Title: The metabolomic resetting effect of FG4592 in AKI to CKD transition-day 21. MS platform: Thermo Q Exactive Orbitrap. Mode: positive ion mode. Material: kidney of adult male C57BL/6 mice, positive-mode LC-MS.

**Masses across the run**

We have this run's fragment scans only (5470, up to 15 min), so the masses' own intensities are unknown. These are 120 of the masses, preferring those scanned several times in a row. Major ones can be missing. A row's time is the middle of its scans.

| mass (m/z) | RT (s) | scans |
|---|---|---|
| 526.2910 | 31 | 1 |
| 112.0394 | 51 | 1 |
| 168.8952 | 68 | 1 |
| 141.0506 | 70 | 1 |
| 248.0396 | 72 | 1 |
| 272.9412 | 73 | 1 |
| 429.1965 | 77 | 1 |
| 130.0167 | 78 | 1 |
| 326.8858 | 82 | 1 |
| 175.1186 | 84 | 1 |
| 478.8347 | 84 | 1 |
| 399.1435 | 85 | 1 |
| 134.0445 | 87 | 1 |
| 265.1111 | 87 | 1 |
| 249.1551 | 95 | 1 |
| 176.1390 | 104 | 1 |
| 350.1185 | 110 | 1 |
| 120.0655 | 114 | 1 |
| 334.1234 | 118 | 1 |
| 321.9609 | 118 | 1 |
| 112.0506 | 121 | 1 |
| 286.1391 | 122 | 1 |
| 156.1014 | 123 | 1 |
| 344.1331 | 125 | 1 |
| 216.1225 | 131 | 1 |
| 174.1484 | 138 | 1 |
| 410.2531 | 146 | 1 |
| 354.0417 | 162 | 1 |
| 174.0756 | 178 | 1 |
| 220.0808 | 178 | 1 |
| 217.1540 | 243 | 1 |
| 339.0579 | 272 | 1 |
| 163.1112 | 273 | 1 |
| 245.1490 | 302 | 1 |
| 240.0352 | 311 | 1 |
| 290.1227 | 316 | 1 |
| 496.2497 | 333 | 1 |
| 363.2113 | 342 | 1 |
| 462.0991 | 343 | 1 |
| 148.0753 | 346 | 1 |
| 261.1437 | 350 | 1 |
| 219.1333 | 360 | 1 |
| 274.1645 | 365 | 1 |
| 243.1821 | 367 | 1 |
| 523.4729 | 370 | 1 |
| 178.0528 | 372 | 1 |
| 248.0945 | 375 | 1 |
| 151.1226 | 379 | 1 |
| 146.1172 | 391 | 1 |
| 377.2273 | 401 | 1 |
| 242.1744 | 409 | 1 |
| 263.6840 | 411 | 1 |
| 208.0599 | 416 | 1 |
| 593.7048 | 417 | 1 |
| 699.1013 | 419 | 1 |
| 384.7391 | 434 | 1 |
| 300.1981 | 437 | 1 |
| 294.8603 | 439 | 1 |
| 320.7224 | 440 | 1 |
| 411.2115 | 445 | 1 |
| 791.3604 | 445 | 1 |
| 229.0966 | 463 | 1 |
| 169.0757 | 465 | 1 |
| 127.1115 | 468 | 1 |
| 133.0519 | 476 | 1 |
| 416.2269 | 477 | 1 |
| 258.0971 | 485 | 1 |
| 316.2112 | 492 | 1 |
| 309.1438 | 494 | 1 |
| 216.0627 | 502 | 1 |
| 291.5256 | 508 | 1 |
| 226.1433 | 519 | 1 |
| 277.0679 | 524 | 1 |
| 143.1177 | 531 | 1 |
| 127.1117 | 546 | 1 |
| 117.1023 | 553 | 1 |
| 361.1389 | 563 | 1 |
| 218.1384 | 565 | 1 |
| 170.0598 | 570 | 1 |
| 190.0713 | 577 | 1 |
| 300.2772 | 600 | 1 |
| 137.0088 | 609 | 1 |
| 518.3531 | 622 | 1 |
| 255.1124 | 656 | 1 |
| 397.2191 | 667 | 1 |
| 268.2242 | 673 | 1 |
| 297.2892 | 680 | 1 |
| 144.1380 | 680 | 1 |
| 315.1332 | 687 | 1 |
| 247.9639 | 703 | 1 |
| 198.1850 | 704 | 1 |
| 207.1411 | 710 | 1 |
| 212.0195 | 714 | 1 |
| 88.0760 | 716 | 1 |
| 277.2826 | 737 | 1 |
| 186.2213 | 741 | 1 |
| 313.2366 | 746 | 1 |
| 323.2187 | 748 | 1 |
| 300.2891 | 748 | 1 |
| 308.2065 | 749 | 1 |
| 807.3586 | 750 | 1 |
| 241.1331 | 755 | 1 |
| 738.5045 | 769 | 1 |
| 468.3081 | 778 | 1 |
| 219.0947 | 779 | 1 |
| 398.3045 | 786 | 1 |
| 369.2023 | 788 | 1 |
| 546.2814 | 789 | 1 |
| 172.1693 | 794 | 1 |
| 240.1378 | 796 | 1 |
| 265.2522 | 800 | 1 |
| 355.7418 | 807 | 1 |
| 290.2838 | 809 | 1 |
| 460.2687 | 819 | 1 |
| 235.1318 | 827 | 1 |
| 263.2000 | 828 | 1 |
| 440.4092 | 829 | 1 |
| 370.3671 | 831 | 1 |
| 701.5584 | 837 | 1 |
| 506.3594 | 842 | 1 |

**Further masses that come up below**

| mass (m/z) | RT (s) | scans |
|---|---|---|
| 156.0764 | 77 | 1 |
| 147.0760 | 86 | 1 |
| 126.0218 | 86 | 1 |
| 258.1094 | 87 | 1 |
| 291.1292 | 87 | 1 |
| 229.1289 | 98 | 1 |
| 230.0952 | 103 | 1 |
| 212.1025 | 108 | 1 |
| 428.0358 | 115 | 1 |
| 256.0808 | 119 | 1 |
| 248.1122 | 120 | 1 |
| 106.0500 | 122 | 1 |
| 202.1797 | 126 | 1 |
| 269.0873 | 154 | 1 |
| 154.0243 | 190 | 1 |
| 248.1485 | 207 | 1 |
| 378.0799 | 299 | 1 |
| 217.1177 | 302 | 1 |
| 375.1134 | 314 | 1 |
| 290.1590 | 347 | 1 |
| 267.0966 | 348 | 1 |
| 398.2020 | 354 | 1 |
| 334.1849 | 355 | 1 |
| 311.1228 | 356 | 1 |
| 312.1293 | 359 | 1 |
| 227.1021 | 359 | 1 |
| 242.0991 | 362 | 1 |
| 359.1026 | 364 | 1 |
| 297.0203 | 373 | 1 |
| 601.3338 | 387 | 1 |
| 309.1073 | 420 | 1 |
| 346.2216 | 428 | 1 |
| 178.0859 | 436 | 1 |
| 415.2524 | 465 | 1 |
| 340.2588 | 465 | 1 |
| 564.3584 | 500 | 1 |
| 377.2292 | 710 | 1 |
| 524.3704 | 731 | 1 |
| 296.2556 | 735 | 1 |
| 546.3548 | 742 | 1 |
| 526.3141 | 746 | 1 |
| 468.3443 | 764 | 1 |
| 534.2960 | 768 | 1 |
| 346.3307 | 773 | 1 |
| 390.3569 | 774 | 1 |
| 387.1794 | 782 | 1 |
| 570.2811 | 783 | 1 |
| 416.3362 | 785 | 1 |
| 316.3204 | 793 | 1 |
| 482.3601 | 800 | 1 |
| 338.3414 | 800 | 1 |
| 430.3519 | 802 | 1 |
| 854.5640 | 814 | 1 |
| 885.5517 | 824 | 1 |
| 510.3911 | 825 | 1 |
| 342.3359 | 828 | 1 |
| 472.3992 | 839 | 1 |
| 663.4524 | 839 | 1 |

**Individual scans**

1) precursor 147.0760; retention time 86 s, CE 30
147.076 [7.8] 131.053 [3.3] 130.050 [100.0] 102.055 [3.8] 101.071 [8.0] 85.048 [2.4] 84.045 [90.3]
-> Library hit: Glutamine; C5H10N2O3; [M+H]+; NC(CCC(N)=O)C(=O)O.
Assigned peaks: m/z 84.045 C4H6NO+ (loss of CH5NO2); m/z 101.071 C4H9N2O+ (loss of CH2O2); m/z 102.055 C4H8NO2+ (loss of CH3NO); m/z 130.050 C5H8NO3+ (loss of NH3); m/z 147.076 precursor

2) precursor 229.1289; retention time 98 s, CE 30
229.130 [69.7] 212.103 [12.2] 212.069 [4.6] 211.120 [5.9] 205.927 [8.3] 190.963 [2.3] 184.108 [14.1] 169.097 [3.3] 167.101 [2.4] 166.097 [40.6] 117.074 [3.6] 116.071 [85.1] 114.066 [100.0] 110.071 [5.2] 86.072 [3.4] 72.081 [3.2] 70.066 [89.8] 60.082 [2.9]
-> [M+H]+ of N(delta)-(5-Methyl-4-oxo-2-imidazolin-2-yl)ornithine (C9H16N4O3); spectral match. CC1N=C(NCCCC(N)C(=O)O)NC1=O Ambiguous: Cc1[nH]c(NCCCC(N)C(=O)O)nc1O fits too.
Assigned peaks: m/z 70.066 C4H8N+ (loss of C5H9N3O3); m/z 86.072 C3H8N3+ (loss of C6H9NO3); m/z 114.066 C4H8N3O+ (loss of C5H9NO2); m/z 116.071 C5H10NO2+ (loss of C4H7N3O); m/z 166.097 C8H12N3O+ (loss of CH5NO2); m/z 184.108 C8H14N3O2+ (loss of CH3NO); m/z 212.103 C9H14N3O3+ (loss of NH3); m/z 229.130 precursor

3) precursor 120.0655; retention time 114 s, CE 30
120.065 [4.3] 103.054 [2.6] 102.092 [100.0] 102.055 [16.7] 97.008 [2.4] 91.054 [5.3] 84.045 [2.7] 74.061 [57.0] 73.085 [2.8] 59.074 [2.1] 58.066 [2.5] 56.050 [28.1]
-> Likely threonine, CC(O)C(N)C(=O)O (C4H9NO3, [M+H]+). Confidence 0.81. The spectrum may be mixed.
Assigned peaks: m/z 56.050 C3H6N+ (loss of CH2O2 + H2O); m/z 74.061 C3H8NO+ (loss of CH2O2); m/z 102.055 C4H8NO2+ (loss of H2O); m/z 120.065 precursor
Structure candidates for C4H9NO3 [M+H]+, most likely first: threonine, CC(O)C(N)C(=O)O 81%; something else 19%

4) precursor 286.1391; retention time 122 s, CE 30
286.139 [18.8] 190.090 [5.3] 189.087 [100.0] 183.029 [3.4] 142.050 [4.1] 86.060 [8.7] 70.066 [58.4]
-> [M+H]+ of C12H19N3O5; probably O=C(O)CNC(=O)C1CC(O)CN1C(=O)C1CCCN1 or a near isomer. Confidence 0.71.
Assigned peaks: m/z 70.066 C4H8N+; m/z 86.060 C4H8NO+; m/z 142.050 C6H8NO3+ (loss of C6H12N2O2); m/z 189.087 C7H13N2O4+ (loss of C5H7NO); m/z 286.139 precursor

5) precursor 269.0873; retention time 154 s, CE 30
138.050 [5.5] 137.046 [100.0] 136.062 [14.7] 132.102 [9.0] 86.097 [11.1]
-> [M+H]+ of C10H12N4O5; best candidate, uncertain: Inosine, O=c1nc[nH]c2c1ncn2C1OC(CO)C(O)C1O. Confidence 0.57.
Assigned peaks: m/z 137.046 C5H5N4O+ (loss of C5H8O4)
Structure candidates for C10H12N4O5 [M+H]+, most likely first: Inosine, O=c1nc[nH]c2c1ncn2C1OC(CO)C(O)C1O 57%; something else 43%

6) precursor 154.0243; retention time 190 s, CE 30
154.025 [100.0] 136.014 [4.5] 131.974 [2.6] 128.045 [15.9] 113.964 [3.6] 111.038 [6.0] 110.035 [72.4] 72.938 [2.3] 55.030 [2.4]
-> [M+H]+ of C5H3N3O3; best candidate, uncertain: 1,4-dihydroimidazo[4,5-d][1,3]oxazine-5,7-dione, O=c1[nH]c2nc[nH]c2c(=O)o1. Confidence 0.68. The spectrum may be mixed.
Assigned peaks: m/z 110.035 C4H4N3O+ (loss of CO2); m/z 154.025 precursor
Structure candidates for C5H3N3O3 [M+H]+, most likely first: 1,4-dihydroimidazo[4,5-d][1,3]oxazine-5,7-dione, O=c1[nH]c2nc[nH]c2c(=O)o1 68%; 4H-[1,3]oxazolo[5,4-d]pyrimidine-5,7-dione, O=c1[nH]c(=O)c2ncoc2[nH]1 4%; something else 28%

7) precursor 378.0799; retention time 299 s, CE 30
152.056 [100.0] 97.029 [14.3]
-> Tentatively COC1C(COP(=O)(O)O)OC(n2cnc3c(=O)[nH]c(N)nc32)C1O or a related isomer (C11H16N5O8P, [M+H]+). Confidence 0.51.
Assigned peaks: m/z 97.029 C5H5O2+

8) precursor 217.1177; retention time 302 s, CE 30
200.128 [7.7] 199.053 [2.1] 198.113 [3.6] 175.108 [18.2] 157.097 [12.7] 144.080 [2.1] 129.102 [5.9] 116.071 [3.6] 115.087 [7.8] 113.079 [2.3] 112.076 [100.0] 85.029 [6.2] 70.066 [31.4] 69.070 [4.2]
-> [M+H]+, C9H16N2O4, CC(=O)NCCCC(NC(C)=O)C(=O)O, 2,5-Bis(acetylamino)pentanoic acid [level 2].
Assigned peaks: m/z 70.066 C4H8N+ (loss of C5H9NO4); m/z 85.029 C4H5O2+ (loss of C5H12N2O2); m/z 112.076 C6H10NO+ (loss of C3H7NO3); m/z 115.087 C5H11N2O+ (loss of C4H6O3); m/z 116.071 C5H10NO2+ (loss of C4H7NO2); m/z 129.102 C6H13N2O+ (loss of C3H4O3); m/z 157.097 C7H13N2O2+ (loss of C2H4O2); m/z 175.108 C7H15N2O3+ (loss of C2H2O)

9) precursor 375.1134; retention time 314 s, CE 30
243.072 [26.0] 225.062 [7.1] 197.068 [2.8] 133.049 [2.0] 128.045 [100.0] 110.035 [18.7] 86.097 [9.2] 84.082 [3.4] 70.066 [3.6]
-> Likely Nc1c(C(=O)NC(CC(=O)O)C(=O)O)ncn1C1OC(CO)C(O)C1O (C13H18N4O9, [M+H]+). Confidence 0.72.
Assigned peaks: m/z 86.097 C5H12N+; m/z 110.035 C4H4N3O+; m/z 128.045 C4H6N3O2+; m/z 225.062 C8H9N4O4+ (loss of C5H10O5); m/z 243.072 C8H11N4O5+ (piece *n1cnc(C(=O)NC(CC(=O)O)C(=O)O)c1N)
Structure candidates for C13H18N4O9 [M+H]+, most likely first: Nc1c(C(=O)NC(CC(=O)O)C(=O)O)ncn1C1OC(CO)C(O)C1O 72%; something else 28%

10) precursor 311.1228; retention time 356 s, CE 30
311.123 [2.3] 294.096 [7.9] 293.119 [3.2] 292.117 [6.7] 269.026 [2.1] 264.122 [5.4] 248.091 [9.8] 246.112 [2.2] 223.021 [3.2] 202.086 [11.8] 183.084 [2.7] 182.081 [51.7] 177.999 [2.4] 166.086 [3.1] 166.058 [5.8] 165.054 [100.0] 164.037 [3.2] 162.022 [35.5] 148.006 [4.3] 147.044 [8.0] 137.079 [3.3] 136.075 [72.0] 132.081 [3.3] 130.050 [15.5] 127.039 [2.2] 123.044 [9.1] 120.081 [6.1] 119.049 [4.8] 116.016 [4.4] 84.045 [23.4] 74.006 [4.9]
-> Tentative: Glutamyltyrosine (C14H18N2O6, [M+H]+), NC(CCC(O)=NC(Cc1ccc(O)cc1)C(=O)O)C(=O)O, or a close isomer.
Assigned peaks: m/z 84.045 C4H6NO+; m/z 119.049 C8H7O+ (loss of C6H12N2O5); m/z 123.044 C7H7O2+ (loss of C7H12N2O4); m/z 130.050 C5H8NO3+ (loss of C9H11NO3); m/z 136.075 C8H10NO+ (loss of C6H9NO5); m/z 147.044 C9H7O2+ (loss of C5H12N2O4); m/z 165.054 C9H9O3+ (loss of C5H10N2O3); m/z 182.081 C9H12NO3+ (loss of C5H7NO3); m/z 202.086 C12H12NO2+ (loss of C2H7NO4); m/z 248.091 C13H14NO4+ (loss of CH5NO2); m/z 311.123 precursor

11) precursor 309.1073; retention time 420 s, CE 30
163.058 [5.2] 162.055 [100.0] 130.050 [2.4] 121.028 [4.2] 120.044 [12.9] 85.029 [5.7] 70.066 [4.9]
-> Likely 2-[(4-acetamidobenzoyl)amino]pentanedioic acid, CC(=O)Nc1ccc(C(=O)NC(CCC(=O)O)C(=O)O)cc1 (C14H16N2O6, [M+H]+). Confidence 0.73.
Assigned peaks: m/z 70.066 C4H8N+; m/z 85.029 C4H5O2+; m/z 120.044 C7H6NO+ (loss of C7H11NO5); m/z 121.028 C7H5O2+ (loss of C7H12N2O4); m/z 162.055 C9H8NO2+ (piece *C(=O)c1ccc(NC(C)=O)cc1)
Structure candidates for C14H16N2O6 [M+H]+, most likely first: 2-[(4-acetamidobenzoyl)amino]pentanedioic acid, CC(=O)Nc1ccc(C(=O)NC(CCC(=O)O)C(=O)O)cc1 73%; something else 27%

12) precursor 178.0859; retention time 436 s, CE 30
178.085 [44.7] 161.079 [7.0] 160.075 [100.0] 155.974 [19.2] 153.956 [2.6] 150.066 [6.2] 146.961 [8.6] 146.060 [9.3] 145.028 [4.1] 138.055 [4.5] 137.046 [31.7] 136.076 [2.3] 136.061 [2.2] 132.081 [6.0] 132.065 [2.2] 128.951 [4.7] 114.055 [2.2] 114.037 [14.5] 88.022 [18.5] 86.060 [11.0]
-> Tentatively 5-Hydroxytryptophol, OCCc1c[nH]c2ccc(O)cc12 or a related isomer (C10H11NO2, [M+H]+). Confidence 0.63. The spectrum may be mixed.
Assigned peaks: m/z 86.060 C4H8NO+ (loss of C6H4O); m/z 132.081 C9H10N+ (loss of CH2O2); m/z 138.055 C7H8NO2+ (loss of C3H4); m/z 146.060 C9H8NO+ (loss of CH4O); m/z 160.075 C10H10NO+ (loss of H2O); m/z 178.085 precursor
Structure candidates for C10H11NO2 [M+H]+, most likely first: 5-Hydroxytryptophol, OCCc1c[nH]c2ccc(O)cc12 26%; something else 74%

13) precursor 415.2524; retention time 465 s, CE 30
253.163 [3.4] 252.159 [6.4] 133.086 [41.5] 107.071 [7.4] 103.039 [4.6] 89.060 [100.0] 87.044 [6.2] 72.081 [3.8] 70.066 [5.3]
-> C18H38O10, seen as [M+H]+; assigned to Nonaethylene glycol, OCCOCCOCCOCCOCCOCCOCCOCCOCCO. Confidence 0.91.
Assigned peaks: m/z 87.044 C4H7O2+; m/z 89.060 C4H9O2+ (piece *CCOCCO); m/z 103.039 C4H7O3+; m/z 107.071 C4H11O3+ (piece *OCCOCCO); m/z 133.086 C6H13O3+ (piece *CCOCCOCCO)
Structure candidates for C18H38O10 [M+H]+, most likely first: Nonaethylene glycol, OCCOCCOCCOCCOCCOCCOCCOCCOCCO 91%; something else 9%

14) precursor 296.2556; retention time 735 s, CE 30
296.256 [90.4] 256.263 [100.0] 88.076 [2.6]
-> [M+Na]+ of C16H35NO2; probably Lauryldiethanolamine, CCCCCCCCCCCCN(CCO)CCO or a near isomer. Confidence 0.80.
Assigned peaks: m/z 256.263 C16H34NO+ (loss of HNaO); m/z 296.256 precursor

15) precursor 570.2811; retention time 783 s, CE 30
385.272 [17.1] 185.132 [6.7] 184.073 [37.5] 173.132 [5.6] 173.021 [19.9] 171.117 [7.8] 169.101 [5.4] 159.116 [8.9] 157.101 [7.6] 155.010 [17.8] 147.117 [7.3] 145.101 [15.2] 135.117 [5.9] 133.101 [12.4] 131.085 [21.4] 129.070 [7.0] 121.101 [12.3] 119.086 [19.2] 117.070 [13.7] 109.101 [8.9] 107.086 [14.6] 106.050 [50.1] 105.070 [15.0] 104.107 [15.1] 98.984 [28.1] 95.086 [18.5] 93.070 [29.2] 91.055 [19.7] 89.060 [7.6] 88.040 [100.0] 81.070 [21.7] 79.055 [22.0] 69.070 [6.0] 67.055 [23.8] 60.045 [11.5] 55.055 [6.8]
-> A weak lead: LPS 22:6, C28H44NO9P, [M+H]+. Confidence 0.61.
Assigned peaks: m/z 55.055 C4H7+; m/z 60.045 C2H6NO+; m/z 67.055 C5H7+; m/z 69.070 C5H9+; m/z 79.055 C6H7+; m/z 81.070 C6H9+; m/z 88.040 C3H6NO2+; m/z 89.060 C4H9O2+; m/z 91.055 C7H7+; m/z 93.070 C7H9+; m/z 95.086 C7H11+; m/z 98.984 H4O4P+; m/z 104.107 C5H14NO+; m/z 105.070 C8H9+; m/z 106.050 C3H8NO3+; m/z 107.086 C8H11+; m/z 109.101 C8H13+; m/z 117.070 C9H9+; m/z 119.086 C9H11+; m/z 121.101 C9H13+; m/z 129.070 C10H9+; m/z 131.085 C10H11+; m/z 133.101 C10H13+; m/z 135.117 C10H15+; m/z 145.101 C11H13+; m/z 147.117 C11H15+; m/z 155.010 C3H8O5P+; m/z 157.101 C12H13+; m/z 159.116 C12H15+; m/z 169.101 C13H13+; m/z 171.117 C13H15+; m/z 173.021 C3H10O6P+; m/z 173.132 C13H17+; m/z 184.073 C5H15NO4P+; m/z 185.132 C14H17+

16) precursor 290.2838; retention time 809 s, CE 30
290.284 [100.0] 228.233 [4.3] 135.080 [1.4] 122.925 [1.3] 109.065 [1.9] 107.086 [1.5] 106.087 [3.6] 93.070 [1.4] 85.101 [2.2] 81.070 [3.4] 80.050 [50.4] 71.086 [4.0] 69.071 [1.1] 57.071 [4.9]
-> Tentatively 1-pentadecylpyridin-1-ium, CCCCCCCCCCCCCCC[n+]1ccccc1 or a related isomer (C20H36N, [M]+). Confidence 0.55.
Assigned peaks: m/z 57.071 C4H9+; m/z 71.086 C5H11+; m/z 80.050 C5H6N+; m/z 81.070 C6H9+; m/z 85.101 C6H13+; m/z 290.284 precursor

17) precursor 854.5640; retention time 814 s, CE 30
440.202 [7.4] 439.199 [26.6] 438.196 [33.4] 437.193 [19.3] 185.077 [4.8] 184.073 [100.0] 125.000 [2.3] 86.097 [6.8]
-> Lipid: PC 42:10 (C50H80NO8P, [M+H]+).
Assigned peaks: m/z 86.097 C5H12N+; m/z 184.073 C5H15NO4P+; m/z 438.196 C26H31O4P+•

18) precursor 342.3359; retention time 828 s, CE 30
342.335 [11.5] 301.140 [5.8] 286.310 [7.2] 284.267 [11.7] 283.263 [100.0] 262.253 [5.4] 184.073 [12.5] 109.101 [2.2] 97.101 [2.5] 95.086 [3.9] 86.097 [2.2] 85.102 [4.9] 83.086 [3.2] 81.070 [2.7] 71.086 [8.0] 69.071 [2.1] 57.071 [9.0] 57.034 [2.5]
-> Tentatively hexadecanoylcholine, CCCCCCCCCCCCCCCC(=O)OCC[N+](C)(C)C or a related isomer (C21H44NO2, [M]+). Confidence 0.69. Likely class: Organonitrogen compounds.
Assigned peaks: m/z 57.071 C4H9+; m/z 71.086 C5H11+; m/z 85.102 C6H13+; m/z 262.253 C18H32N+; m/z 283.263 C18H35O2+ (loss of C3H9N); m/z 286.310 C18H40NO+ (loss of C3H4O); m/z 342.335 precursor

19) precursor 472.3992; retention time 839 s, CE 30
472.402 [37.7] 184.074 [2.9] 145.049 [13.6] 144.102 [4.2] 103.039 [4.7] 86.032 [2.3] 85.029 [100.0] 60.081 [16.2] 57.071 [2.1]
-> Lipid: CAR 20:0;O (C27H53NO5, [M+H]+).
Assigned peaks: m/z 60.081 C3H10N+; m/z 85.029 C4H5O2+; m/z 103.039 C4H7O3+; m/z 144.102 C7H14NO2+; m/z 145.049 C6H9O4+; m/z 472.402 precursor

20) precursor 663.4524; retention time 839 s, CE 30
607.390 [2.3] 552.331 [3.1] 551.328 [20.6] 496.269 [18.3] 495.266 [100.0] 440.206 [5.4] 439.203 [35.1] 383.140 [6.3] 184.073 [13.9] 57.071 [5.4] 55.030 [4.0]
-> Likely Tris(2,4-di-tert-butylphenyl)phosphate, CC(C)(C)c1ccc(OP(=O)(Oc2ccc(C(C)(C)C)cc2C(C)(C)C)Oc2ccc(C(C)(C)C)cc2C(C)(C)C)c(C(C)(C)C)c1 (C42H63O4P, [M+H]+). Confidence 0.82.
Assigned peaks: m/z 57.071 C4H9+ (piece *C(C)(C)C); m/z 383.140 C22H24O4P+; m/z 439.203 C26H32O4P+; m/z 495.266 C30H40O4P+ (loss of C12H24); m/z 551.328 C34H48O4P+ (loss of C8H16)
Structure candidates for C42H63O4P [M+H]+, most likely first: Tris(2,4-di-tert-butylphenyl)phosphate, CC(C)(C)c1ccc(OP(=O)(Oc2ccc(C(C)(C)C)cc2C(C)(C)C)Oc2ccc(C(C)(C)C)cc2C(C)(C)C)c(C(C)(C)C)c1 82%; something else 18%

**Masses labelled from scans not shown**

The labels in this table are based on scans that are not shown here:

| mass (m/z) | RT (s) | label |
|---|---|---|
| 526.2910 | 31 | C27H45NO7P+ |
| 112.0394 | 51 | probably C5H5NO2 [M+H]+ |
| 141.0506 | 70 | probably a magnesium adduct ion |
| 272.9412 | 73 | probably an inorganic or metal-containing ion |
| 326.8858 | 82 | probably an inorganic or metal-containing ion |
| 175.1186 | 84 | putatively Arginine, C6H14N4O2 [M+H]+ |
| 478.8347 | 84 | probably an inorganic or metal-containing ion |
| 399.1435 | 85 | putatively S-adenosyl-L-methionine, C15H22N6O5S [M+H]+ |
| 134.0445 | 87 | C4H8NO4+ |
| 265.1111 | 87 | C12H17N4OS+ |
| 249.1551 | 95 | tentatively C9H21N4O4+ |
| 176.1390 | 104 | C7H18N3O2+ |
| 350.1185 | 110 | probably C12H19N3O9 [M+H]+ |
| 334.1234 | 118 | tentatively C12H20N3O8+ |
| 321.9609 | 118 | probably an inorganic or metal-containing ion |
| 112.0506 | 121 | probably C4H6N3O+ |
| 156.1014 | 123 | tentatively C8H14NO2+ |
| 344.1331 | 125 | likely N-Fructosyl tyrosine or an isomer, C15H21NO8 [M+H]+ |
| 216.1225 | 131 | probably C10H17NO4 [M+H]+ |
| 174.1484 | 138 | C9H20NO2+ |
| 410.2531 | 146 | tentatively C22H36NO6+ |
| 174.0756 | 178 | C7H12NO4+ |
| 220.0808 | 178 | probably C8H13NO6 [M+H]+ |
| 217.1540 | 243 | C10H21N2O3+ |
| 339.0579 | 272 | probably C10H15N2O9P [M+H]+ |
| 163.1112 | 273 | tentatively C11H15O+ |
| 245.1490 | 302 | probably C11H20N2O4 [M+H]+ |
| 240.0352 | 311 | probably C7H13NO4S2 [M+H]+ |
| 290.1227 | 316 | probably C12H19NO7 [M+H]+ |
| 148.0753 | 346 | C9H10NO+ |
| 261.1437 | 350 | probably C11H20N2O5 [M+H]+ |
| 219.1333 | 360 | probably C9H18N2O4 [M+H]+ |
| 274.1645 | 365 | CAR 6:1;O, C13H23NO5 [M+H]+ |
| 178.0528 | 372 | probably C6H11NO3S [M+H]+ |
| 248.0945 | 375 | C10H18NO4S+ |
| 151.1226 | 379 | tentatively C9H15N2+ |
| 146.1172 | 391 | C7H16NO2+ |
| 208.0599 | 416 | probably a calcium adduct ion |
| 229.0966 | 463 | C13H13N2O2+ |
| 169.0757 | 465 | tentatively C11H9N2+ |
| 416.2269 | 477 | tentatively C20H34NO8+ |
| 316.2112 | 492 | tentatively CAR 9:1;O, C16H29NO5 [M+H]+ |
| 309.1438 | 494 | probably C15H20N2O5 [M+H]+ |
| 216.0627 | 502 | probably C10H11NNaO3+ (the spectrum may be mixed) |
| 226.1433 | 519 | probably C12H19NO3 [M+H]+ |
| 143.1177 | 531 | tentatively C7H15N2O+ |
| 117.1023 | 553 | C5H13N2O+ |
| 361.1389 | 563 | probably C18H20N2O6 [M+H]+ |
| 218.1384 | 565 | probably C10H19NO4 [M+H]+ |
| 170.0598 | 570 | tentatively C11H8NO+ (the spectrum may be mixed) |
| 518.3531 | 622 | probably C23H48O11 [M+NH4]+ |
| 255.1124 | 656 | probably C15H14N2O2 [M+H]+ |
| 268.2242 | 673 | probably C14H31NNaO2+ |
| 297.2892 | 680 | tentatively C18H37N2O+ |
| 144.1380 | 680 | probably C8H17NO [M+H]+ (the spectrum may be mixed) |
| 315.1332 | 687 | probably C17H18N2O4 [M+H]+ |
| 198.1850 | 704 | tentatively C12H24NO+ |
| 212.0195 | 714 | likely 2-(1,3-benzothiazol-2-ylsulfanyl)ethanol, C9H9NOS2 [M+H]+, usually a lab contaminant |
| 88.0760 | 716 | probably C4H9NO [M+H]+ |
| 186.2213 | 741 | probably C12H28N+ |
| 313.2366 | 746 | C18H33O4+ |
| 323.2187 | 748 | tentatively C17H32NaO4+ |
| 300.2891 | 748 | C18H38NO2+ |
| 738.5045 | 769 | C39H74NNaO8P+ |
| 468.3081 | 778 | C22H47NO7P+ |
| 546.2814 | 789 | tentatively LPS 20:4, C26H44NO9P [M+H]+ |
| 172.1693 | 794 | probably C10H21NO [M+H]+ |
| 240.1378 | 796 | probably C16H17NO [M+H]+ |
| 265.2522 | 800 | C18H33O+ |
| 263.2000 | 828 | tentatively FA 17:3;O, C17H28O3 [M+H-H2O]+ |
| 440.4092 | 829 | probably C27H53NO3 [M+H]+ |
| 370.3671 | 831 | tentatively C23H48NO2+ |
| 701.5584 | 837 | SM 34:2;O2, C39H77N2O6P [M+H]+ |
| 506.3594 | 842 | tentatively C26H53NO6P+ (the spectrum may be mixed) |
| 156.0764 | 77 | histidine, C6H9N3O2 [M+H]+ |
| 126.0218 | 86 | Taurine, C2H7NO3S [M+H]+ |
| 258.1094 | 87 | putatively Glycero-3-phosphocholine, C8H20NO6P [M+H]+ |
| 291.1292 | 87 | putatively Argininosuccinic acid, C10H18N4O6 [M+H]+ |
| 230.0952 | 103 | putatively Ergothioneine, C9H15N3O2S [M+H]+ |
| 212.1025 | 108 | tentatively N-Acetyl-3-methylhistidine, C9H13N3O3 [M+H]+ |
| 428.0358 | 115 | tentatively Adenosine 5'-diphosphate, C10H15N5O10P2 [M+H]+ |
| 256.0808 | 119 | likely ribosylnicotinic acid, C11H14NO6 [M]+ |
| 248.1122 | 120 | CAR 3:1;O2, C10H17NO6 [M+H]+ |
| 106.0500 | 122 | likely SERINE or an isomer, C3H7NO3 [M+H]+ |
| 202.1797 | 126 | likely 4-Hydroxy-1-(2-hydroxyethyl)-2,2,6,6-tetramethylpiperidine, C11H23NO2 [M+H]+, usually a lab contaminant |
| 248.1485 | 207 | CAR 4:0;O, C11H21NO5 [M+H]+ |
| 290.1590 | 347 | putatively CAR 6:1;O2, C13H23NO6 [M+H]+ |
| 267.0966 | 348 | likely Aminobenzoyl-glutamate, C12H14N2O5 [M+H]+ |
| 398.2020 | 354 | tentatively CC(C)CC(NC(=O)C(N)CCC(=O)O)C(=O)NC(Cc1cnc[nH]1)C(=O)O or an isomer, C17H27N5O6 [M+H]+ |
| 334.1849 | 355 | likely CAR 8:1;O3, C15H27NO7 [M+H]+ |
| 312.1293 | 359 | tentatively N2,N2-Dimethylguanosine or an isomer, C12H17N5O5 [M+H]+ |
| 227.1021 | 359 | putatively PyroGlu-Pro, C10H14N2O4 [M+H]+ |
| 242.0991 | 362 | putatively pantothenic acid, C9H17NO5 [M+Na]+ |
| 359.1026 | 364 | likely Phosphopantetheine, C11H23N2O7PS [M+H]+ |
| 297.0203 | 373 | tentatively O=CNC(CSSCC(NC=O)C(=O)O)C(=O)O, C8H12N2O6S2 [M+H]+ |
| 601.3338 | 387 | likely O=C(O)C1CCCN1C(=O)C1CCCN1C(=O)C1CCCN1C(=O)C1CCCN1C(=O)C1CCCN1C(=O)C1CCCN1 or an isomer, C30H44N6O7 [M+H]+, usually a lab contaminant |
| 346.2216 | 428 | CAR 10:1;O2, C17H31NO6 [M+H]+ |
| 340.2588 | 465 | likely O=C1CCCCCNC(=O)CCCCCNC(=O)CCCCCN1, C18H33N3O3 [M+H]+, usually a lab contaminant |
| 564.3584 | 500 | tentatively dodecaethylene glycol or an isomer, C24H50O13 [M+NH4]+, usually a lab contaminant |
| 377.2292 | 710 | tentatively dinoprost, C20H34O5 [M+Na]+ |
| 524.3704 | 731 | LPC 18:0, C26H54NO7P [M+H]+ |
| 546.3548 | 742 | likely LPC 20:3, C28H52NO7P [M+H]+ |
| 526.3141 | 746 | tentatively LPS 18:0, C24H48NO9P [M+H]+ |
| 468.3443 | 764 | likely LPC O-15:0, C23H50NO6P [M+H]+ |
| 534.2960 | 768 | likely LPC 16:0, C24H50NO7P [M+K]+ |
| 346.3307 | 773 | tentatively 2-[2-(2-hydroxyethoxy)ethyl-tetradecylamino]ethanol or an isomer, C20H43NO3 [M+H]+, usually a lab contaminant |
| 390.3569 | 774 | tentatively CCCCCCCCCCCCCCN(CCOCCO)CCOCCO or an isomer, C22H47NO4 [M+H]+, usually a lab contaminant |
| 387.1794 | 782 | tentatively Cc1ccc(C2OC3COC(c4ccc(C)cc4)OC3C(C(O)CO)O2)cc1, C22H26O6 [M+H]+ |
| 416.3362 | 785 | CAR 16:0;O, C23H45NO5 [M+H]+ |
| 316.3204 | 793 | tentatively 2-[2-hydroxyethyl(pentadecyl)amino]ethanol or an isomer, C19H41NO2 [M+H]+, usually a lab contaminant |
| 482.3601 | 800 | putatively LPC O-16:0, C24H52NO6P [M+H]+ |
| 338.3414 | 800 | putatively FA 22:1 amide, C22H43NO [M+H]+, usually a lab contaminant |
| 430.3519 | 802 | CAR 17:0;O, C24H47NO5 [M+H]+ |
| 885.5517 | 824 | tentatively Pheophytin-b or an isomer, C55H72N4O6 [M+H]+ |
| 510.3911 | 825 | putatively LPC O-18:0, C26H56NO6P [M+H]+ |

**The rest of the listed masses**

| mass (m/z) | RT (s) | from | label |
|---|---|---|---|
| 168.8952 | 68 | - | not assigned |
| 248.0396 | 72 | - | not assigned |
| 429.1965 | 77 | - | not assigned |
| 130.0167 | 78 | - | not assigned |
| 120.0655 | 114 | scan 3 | likely threonine, C4H9NO3 [M+H]+ (the spectrum may be mixed) |
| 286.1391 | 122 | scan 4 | likely O=C(O)CNC(=O)C1CC(O)CN1C(=O)C1CCCN1 or an isomer, C12H19N3O5 [M+H]+ |
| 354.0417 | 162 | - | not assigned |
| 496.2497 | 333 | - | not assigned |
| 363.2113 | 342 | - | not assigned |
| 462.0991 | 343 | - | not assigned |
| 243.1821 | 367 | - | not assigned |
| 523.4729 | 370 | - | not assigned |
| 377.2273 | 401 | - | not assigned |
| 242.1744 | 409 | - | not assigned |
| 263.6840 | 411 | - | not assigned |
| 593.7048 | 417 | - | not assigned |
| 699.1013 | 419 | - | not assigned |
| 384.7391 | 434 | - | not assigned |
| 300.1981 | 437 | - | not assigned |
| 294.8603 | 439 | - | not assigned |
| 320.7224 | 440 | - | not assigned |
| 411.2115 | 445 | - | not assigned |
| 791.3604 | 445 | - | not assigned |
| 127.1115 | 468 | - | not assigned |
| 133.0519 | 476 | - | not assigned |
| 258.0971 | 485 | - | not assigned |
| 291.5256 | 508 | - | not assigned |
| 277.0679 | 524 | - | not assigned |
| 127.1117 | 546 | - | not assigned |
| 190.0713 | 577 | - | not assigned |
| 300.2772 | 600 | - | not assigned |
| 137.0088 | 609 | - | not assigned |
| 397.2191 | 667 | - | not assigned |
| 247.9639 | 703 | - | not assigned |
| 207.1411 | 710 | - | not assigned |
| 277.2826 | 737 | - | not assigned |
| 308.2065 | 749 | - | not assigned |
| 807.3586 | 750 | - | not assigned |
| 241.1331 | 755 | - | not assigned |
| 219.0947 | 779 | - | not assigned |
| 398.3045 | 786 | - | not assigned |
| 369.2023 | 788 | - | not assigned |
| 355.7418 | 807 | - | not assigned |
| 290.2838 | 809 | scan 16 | tentatively 1-pentadecylpyridin-1-ium or an isomer, C20H36N [M]+ |
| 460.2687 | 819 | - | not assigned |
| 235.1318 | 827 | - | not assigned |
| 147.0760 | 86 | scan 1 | putatively Glutamine, C5H10N2O3 [M+H]+ |
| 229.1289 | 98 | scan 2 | putatively N(delta)-(5-Methyl-4-oxo-2-imidazolin-2-yl)ornithine or an isomer, C9H16N4O3 [M+H]+ |
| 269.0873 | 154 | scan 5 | tentatively Inosine, C10H12N4O5 [M+H]+ |
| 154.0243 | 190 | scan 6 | tentatively 1,4-dihydroimidazo[4,5-d][1,3]oxazine-5,7-dione, C5H3N3O3 [M+H]+ (the spectrum may be mixed) |
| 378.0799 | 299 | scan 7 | tentatively COC1C(COP(=O)(O)O)OC(n2cnc3c(=O)[nH]c(N)nc32)C1O or an isomer, C11H16N5O8P [M+H]+ |
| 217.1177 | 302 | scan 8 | putatively 2,5-Bis(acetylamino)pentanoic acid, C9H16N2O4 [M+H]+ |
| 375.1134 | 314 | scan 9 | likely Nc1c(C(=O)NC(CC(=O)O)C(=O)O)ncn1C1OC(CO)C(O)C1O, C13H18N4O9 [M+H]+ |
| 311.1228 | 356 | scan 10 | tentatively Glutamyltyrosine or an isomer, C14H18N2O6 [M+H]+ |
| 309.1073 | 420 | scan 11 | likely 2-[(4-acetamidobenzoyl)amino]pentanedioic acid, C14H16N2O6 [M+H]+ |
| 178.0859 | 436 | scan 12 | tentatively 5-Hydroxytryptophol or an isomer, C10H11NO2 [M+H]+ (the spectrum may be mixed) |
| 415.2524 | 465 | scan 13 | Nonaethylene glycol, C18H38O10 [M+H]+, usually a lab contaminant |
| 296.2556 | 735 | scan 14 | likely Lauryldiethanolamine or an isomer, C16H35NO2 [M+Na]+, usually a lab contaminant |
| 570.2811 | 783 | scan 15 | tentatively LPS 22:6, C28H44NO9P [M+H]+ |
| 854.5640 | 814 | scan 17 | PC 42:10, C50H80NO8P [M+H]+ |
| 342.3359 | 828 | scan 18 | tentatively hexadecanoylcholine or an isomer, C21H44NO2 [M]+ |
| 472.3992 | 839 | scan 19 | CAR 20:0;O, C27H53NO5 [M+H]+ |
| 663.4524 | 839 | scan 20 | likely Tris(2,4-di-tert-butylphenyl)phosphate, C42H63O4P [M+H]+, usually a lab contaminant |

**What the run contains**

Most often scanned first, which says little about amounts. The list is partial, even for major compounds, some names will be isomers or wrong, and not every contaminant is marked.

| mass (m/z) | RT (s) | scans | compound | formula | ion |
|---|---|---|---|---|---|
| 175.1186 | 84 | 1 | putatively Arginine | C6H14N4O2 | [M+H]+ |
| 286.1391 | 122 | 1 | likely O=C(O)CNC(=O)C1CC(O)CN1C(=O)C1CCCN1 or an isomer | C12H19N3O5 | [M+H]+ |
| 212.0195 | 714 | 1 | likely 2-(1,3-benzothiazol-2-ylsulfanyl)ethanol, usually a lab contaminant | C9H9NOS2 | [M+H]+ |
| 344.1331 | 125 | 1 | likely N-Fructosyl tyrosine or an isomer | C15H21NO8 | [M+H]+ |
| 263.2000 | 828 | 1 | tentatively FA 17:3;O | C17H28O3 | [M+H-H2O]+ |
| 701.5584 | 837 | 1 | SM 34:2;O2 | C39H77N2O6P | [M+H]+ |
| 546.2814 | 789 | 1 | tentatively LPS 20:4 | C26H44NO9P | [M+H]+ |
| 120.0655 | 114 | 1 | likely threonine (the spectrum may be mixed) | C4H9NO3 | [M+H]+ |
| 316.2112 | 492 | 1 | tentatively CAR 9:1;O | C16H29NO5 | [M+H]+ |
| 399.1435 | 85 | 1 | putatively S-adenosyl-L-methionine | C15H22N6O5S | [M+H]+ |
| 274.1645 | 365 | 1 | CAR 6:1;O | C13H23NO5 | [M+H]+ |
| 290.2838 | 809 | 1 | tentatively 1-pentadecylpyridin-1-ium or an isomer | C20H36N | [M]+ |
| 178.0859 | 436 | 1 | tentatively 5-Hydroxytryptophol or an isomer (the spectrum may be mixed) | C10H11NO2 | [M+H]+ |
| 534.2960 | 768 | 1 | likely LPC 16:0 | C24H50NO7P | [M+K]+ |
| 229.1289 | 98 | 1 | putatively N(delta)-(5-Methyl-4-oxo-2-imidazolin-2-yl)ornithine or an isomer | C9H16N4O3 | [M+H]+ |
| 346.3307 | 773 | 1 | tentatively 2-[2-(2-hydroxyethoxy)ethyl-tetradecylamino]ethanol or an isomer, usually a lab contaminant | C20H43NO3 | [M+H]+ |
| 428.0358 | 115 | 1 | tentatively Adenosine 5'-diphosphate | C10H15N5O10P2 | [M+H]+ |
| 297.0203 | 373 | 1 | tentatively O=CNC(CSSCC(NC=O)C(=O)O)C(=O)O | C8H12N2O6S2 | [M+H]+ |
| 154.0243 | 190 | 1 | tentatively 1,4-dihydroimidazo[4,5-d][1,3]oxazine-5,7-dione (the spectrum may be mixed) | C5H3N3O3 | [M+H]+ |
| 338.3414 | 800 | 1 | putatively FA 22:1 amide, usually a lab contaminant | C22H43NO | [M+H]+ |
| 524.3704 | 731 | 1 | LPC 18:0 | C26H54NO7P | [M+H]+ |
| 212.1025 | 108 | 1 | tentatively N-Acetyl-3-methylhistidine | C9H13N3O3 | [M+H]+ |
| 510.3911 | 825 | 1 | putatively LPC O-18:0 | C26H56NO6P | [M+H]+ |
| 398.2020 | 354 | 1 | tentatively CC(C)CC(NC(=O)C(N)CCC(=O)O)C(=O)NC(Cc1cnc[nH]1)C(=O)O or an isomer | C17H27N5O6 | [M+H]+ |
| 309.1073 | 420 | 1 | likely 2-[(4-acetamidobenzoyl)amino]pentanedioic acid | C14H16N2O6 | [M+H]+ |
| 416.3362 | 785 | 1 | CAR 16:0;O | C23H45NO5 | [M+H]+ |
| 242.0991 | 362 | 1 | putatively pantothenic acid | C9H17NO5 | [M+Na]+ |
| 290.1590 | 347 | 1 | putatively CAR 6:1;O2 | C13H23NO6 | [M+H]+ |
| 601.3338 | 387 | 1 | likely O=C(O)C1CCCN1C(=O)C1CCCN1C(=O)C1CCCN1C(=O)C1CCCN1C(=O)C1CCCN1C(=O)C1CCCN1 or an isomer, usually a lab contaminant | C30H44N6O7 | [M+H]+ |
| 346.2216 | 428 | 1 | CAR 10:1;O2 | C17H31NO6 | [M+H]+ |
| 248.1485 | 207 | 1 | CAR 4:0;O | C11H21NO5 | [M+H]+ |
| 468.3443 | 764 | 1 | likely LPC O-15:0 | C23H50NO6P | [M+H]+ |
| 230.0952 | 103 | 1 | putatively Ergothioneine | C9H15N3O2S | [M+H]+ |
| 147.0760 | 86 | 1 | putatively Glutamine | C5H10N2O3 | [M+H]+ |
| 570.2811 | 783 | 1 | tentatively LPS 22:6 | C28H44NO9P | [M+H]+ |
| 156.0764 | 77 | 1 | histidine | C6H9N3O2 | [M+H]+ |
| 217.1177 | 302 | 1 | putatively 2,5-Bis(acetylamino)pentanoic acid | C9H16N2O4 | [M+H]+ |
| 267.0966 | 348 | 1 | likely Aminobenzoyl-glutamate | C12H14N2O5 | [M+H]+ |
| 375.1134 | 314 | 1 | likely Nc1c(C(=O)NC(CC(=O)O)C(=O)O)ncn1C1OC(CO)C(O)C1O | C13H18N4O9 | [M+H]+ |
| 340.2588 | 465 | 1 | likely O=C1CCCCCNC(=O)CCCCCNC(=O)CCCCCN1, usually a lab contaminant | C18H33N3O3 | [M+H]+ |
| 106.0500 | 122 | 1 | likely SERINE or an isomer | C3H7NO3 | [M+H]+ |
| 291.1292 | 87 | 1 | putatively Argininosuccinic acid | C10H18N4O6 | [M+H]+ |
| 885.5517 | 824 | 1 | tentatively Pheophytin-b or an isomer | C55H72N4O6 | [M+H]+ |
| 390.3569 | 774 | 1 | tentatively CCCCCCCCCCCCCCN(CCOCCO)CCOCCO or an isomer, usually a lab contaminant | C22H47NO4 | [M+H]+ |
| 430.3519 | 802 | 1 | CAR 17:0;O | C24H47NO5 | [M+H]+ |
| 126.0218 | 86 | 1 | Taurine | C2H7NO3S | [M+H]+ |
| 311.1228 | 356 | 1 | tentatively Glutamyltyrosine or an isomer | C14H18N2O6 | [M+H]+ |
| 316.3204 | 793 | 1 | tentatively 2-[2-hydroxyethyl(pentadecyl)amino]ethanol or an isomer, usually a lab contaminant | C19H41NO2 | [M+H]+ |
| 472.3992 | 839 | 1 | CAR 20:0;O | C27H53NO5 | [M+H]+ |
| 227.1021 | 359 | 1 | putatively PyroGlu-Pro | C10H14N2O4 | [M+H]+ |
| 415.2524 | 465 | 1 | Nonaethylene glycol, usually a lab contaminant | C18H38O10 | [M+H]+ |
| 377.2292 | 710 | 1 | tentatively dinoprost | C20H34O5 | [M+Na]+ |
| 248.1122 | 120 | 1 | CAR 3:1;O2 | C10H17NO6 | [M+H]+ |
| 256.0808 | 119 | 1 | likely ribosylnicotinic acid | C11H14NO6 | [M]+ |
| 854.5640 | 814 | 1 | PC 42:10 | C50H80NO8P | [M+H]+ |
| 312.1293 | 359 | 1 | tentatively N2,N2-Dimethylguanosine or an isomer | C12H17N5O5 | [M+H]+ |
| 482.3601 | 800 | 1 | putatively LPC O-16:0 | C24H52NO6P | [M+H]+ |
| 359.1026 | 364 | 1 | likely Phosphopantetheine | C11H23N2O7PS | [M+H]+ |
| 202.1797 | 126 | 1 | likely 4-Hydroxy-1-(2-hydroxyethyl)-2,2,6,6-tetramethylpiperidine, usually a lab contaminant | C11H23NO2 | [M+H]+ |
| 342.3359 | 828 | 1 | tentatively hexadecanoylcholine or an isomer | C21H44NO2 | [M]+ |
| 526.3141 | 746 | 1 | tentatively LPS 18:0 | C24H48NO9P | [M+H]+ |
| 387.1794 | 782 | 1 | tentatively Cc1ccc(C2OC3COC(c4ccc(C)cc4)OC3C(C(O)CO)O2)cc1 | C22H26O6 | [M+H]+ |
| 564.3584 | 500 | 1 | tentatively dodecaethylene glycol or an isomer, usually a lab contaminant | C24H50O13 | [M+NH4]+ |
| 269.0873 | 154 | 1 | tentatively Inosine | C10H12N4O5 | [M+H]+ |
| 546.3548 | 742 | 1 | likely LPC 20:3 | C28H52NO7P | [M+H]+ |
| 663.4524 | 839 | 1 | likely Tris(2,4-di-tert-butylphenyl)phosphate, usually a lab contaminant | C42H63O4P | [M+H]+ |
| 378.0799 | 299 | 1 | tentatively COC1C(COP(=O)(O)O)OC(n2cnc3c(=O)[nH]c(N)nc32)C1O or an isomer | C11H16N5O8P | [M+H]+ |
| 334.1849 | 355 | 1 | likely CAR 8:1;O3 | C15H27NO7 | [M+H]+ |
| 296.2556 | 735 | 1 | likely Lauryldiethanolamine or an isomer, usually a lab contaminant | C16H35NO2 | [M+Na]+ |
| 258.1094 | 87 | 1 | putatively Glycero-3-phosphocholine | C8H20NO6P | [M+H]+ |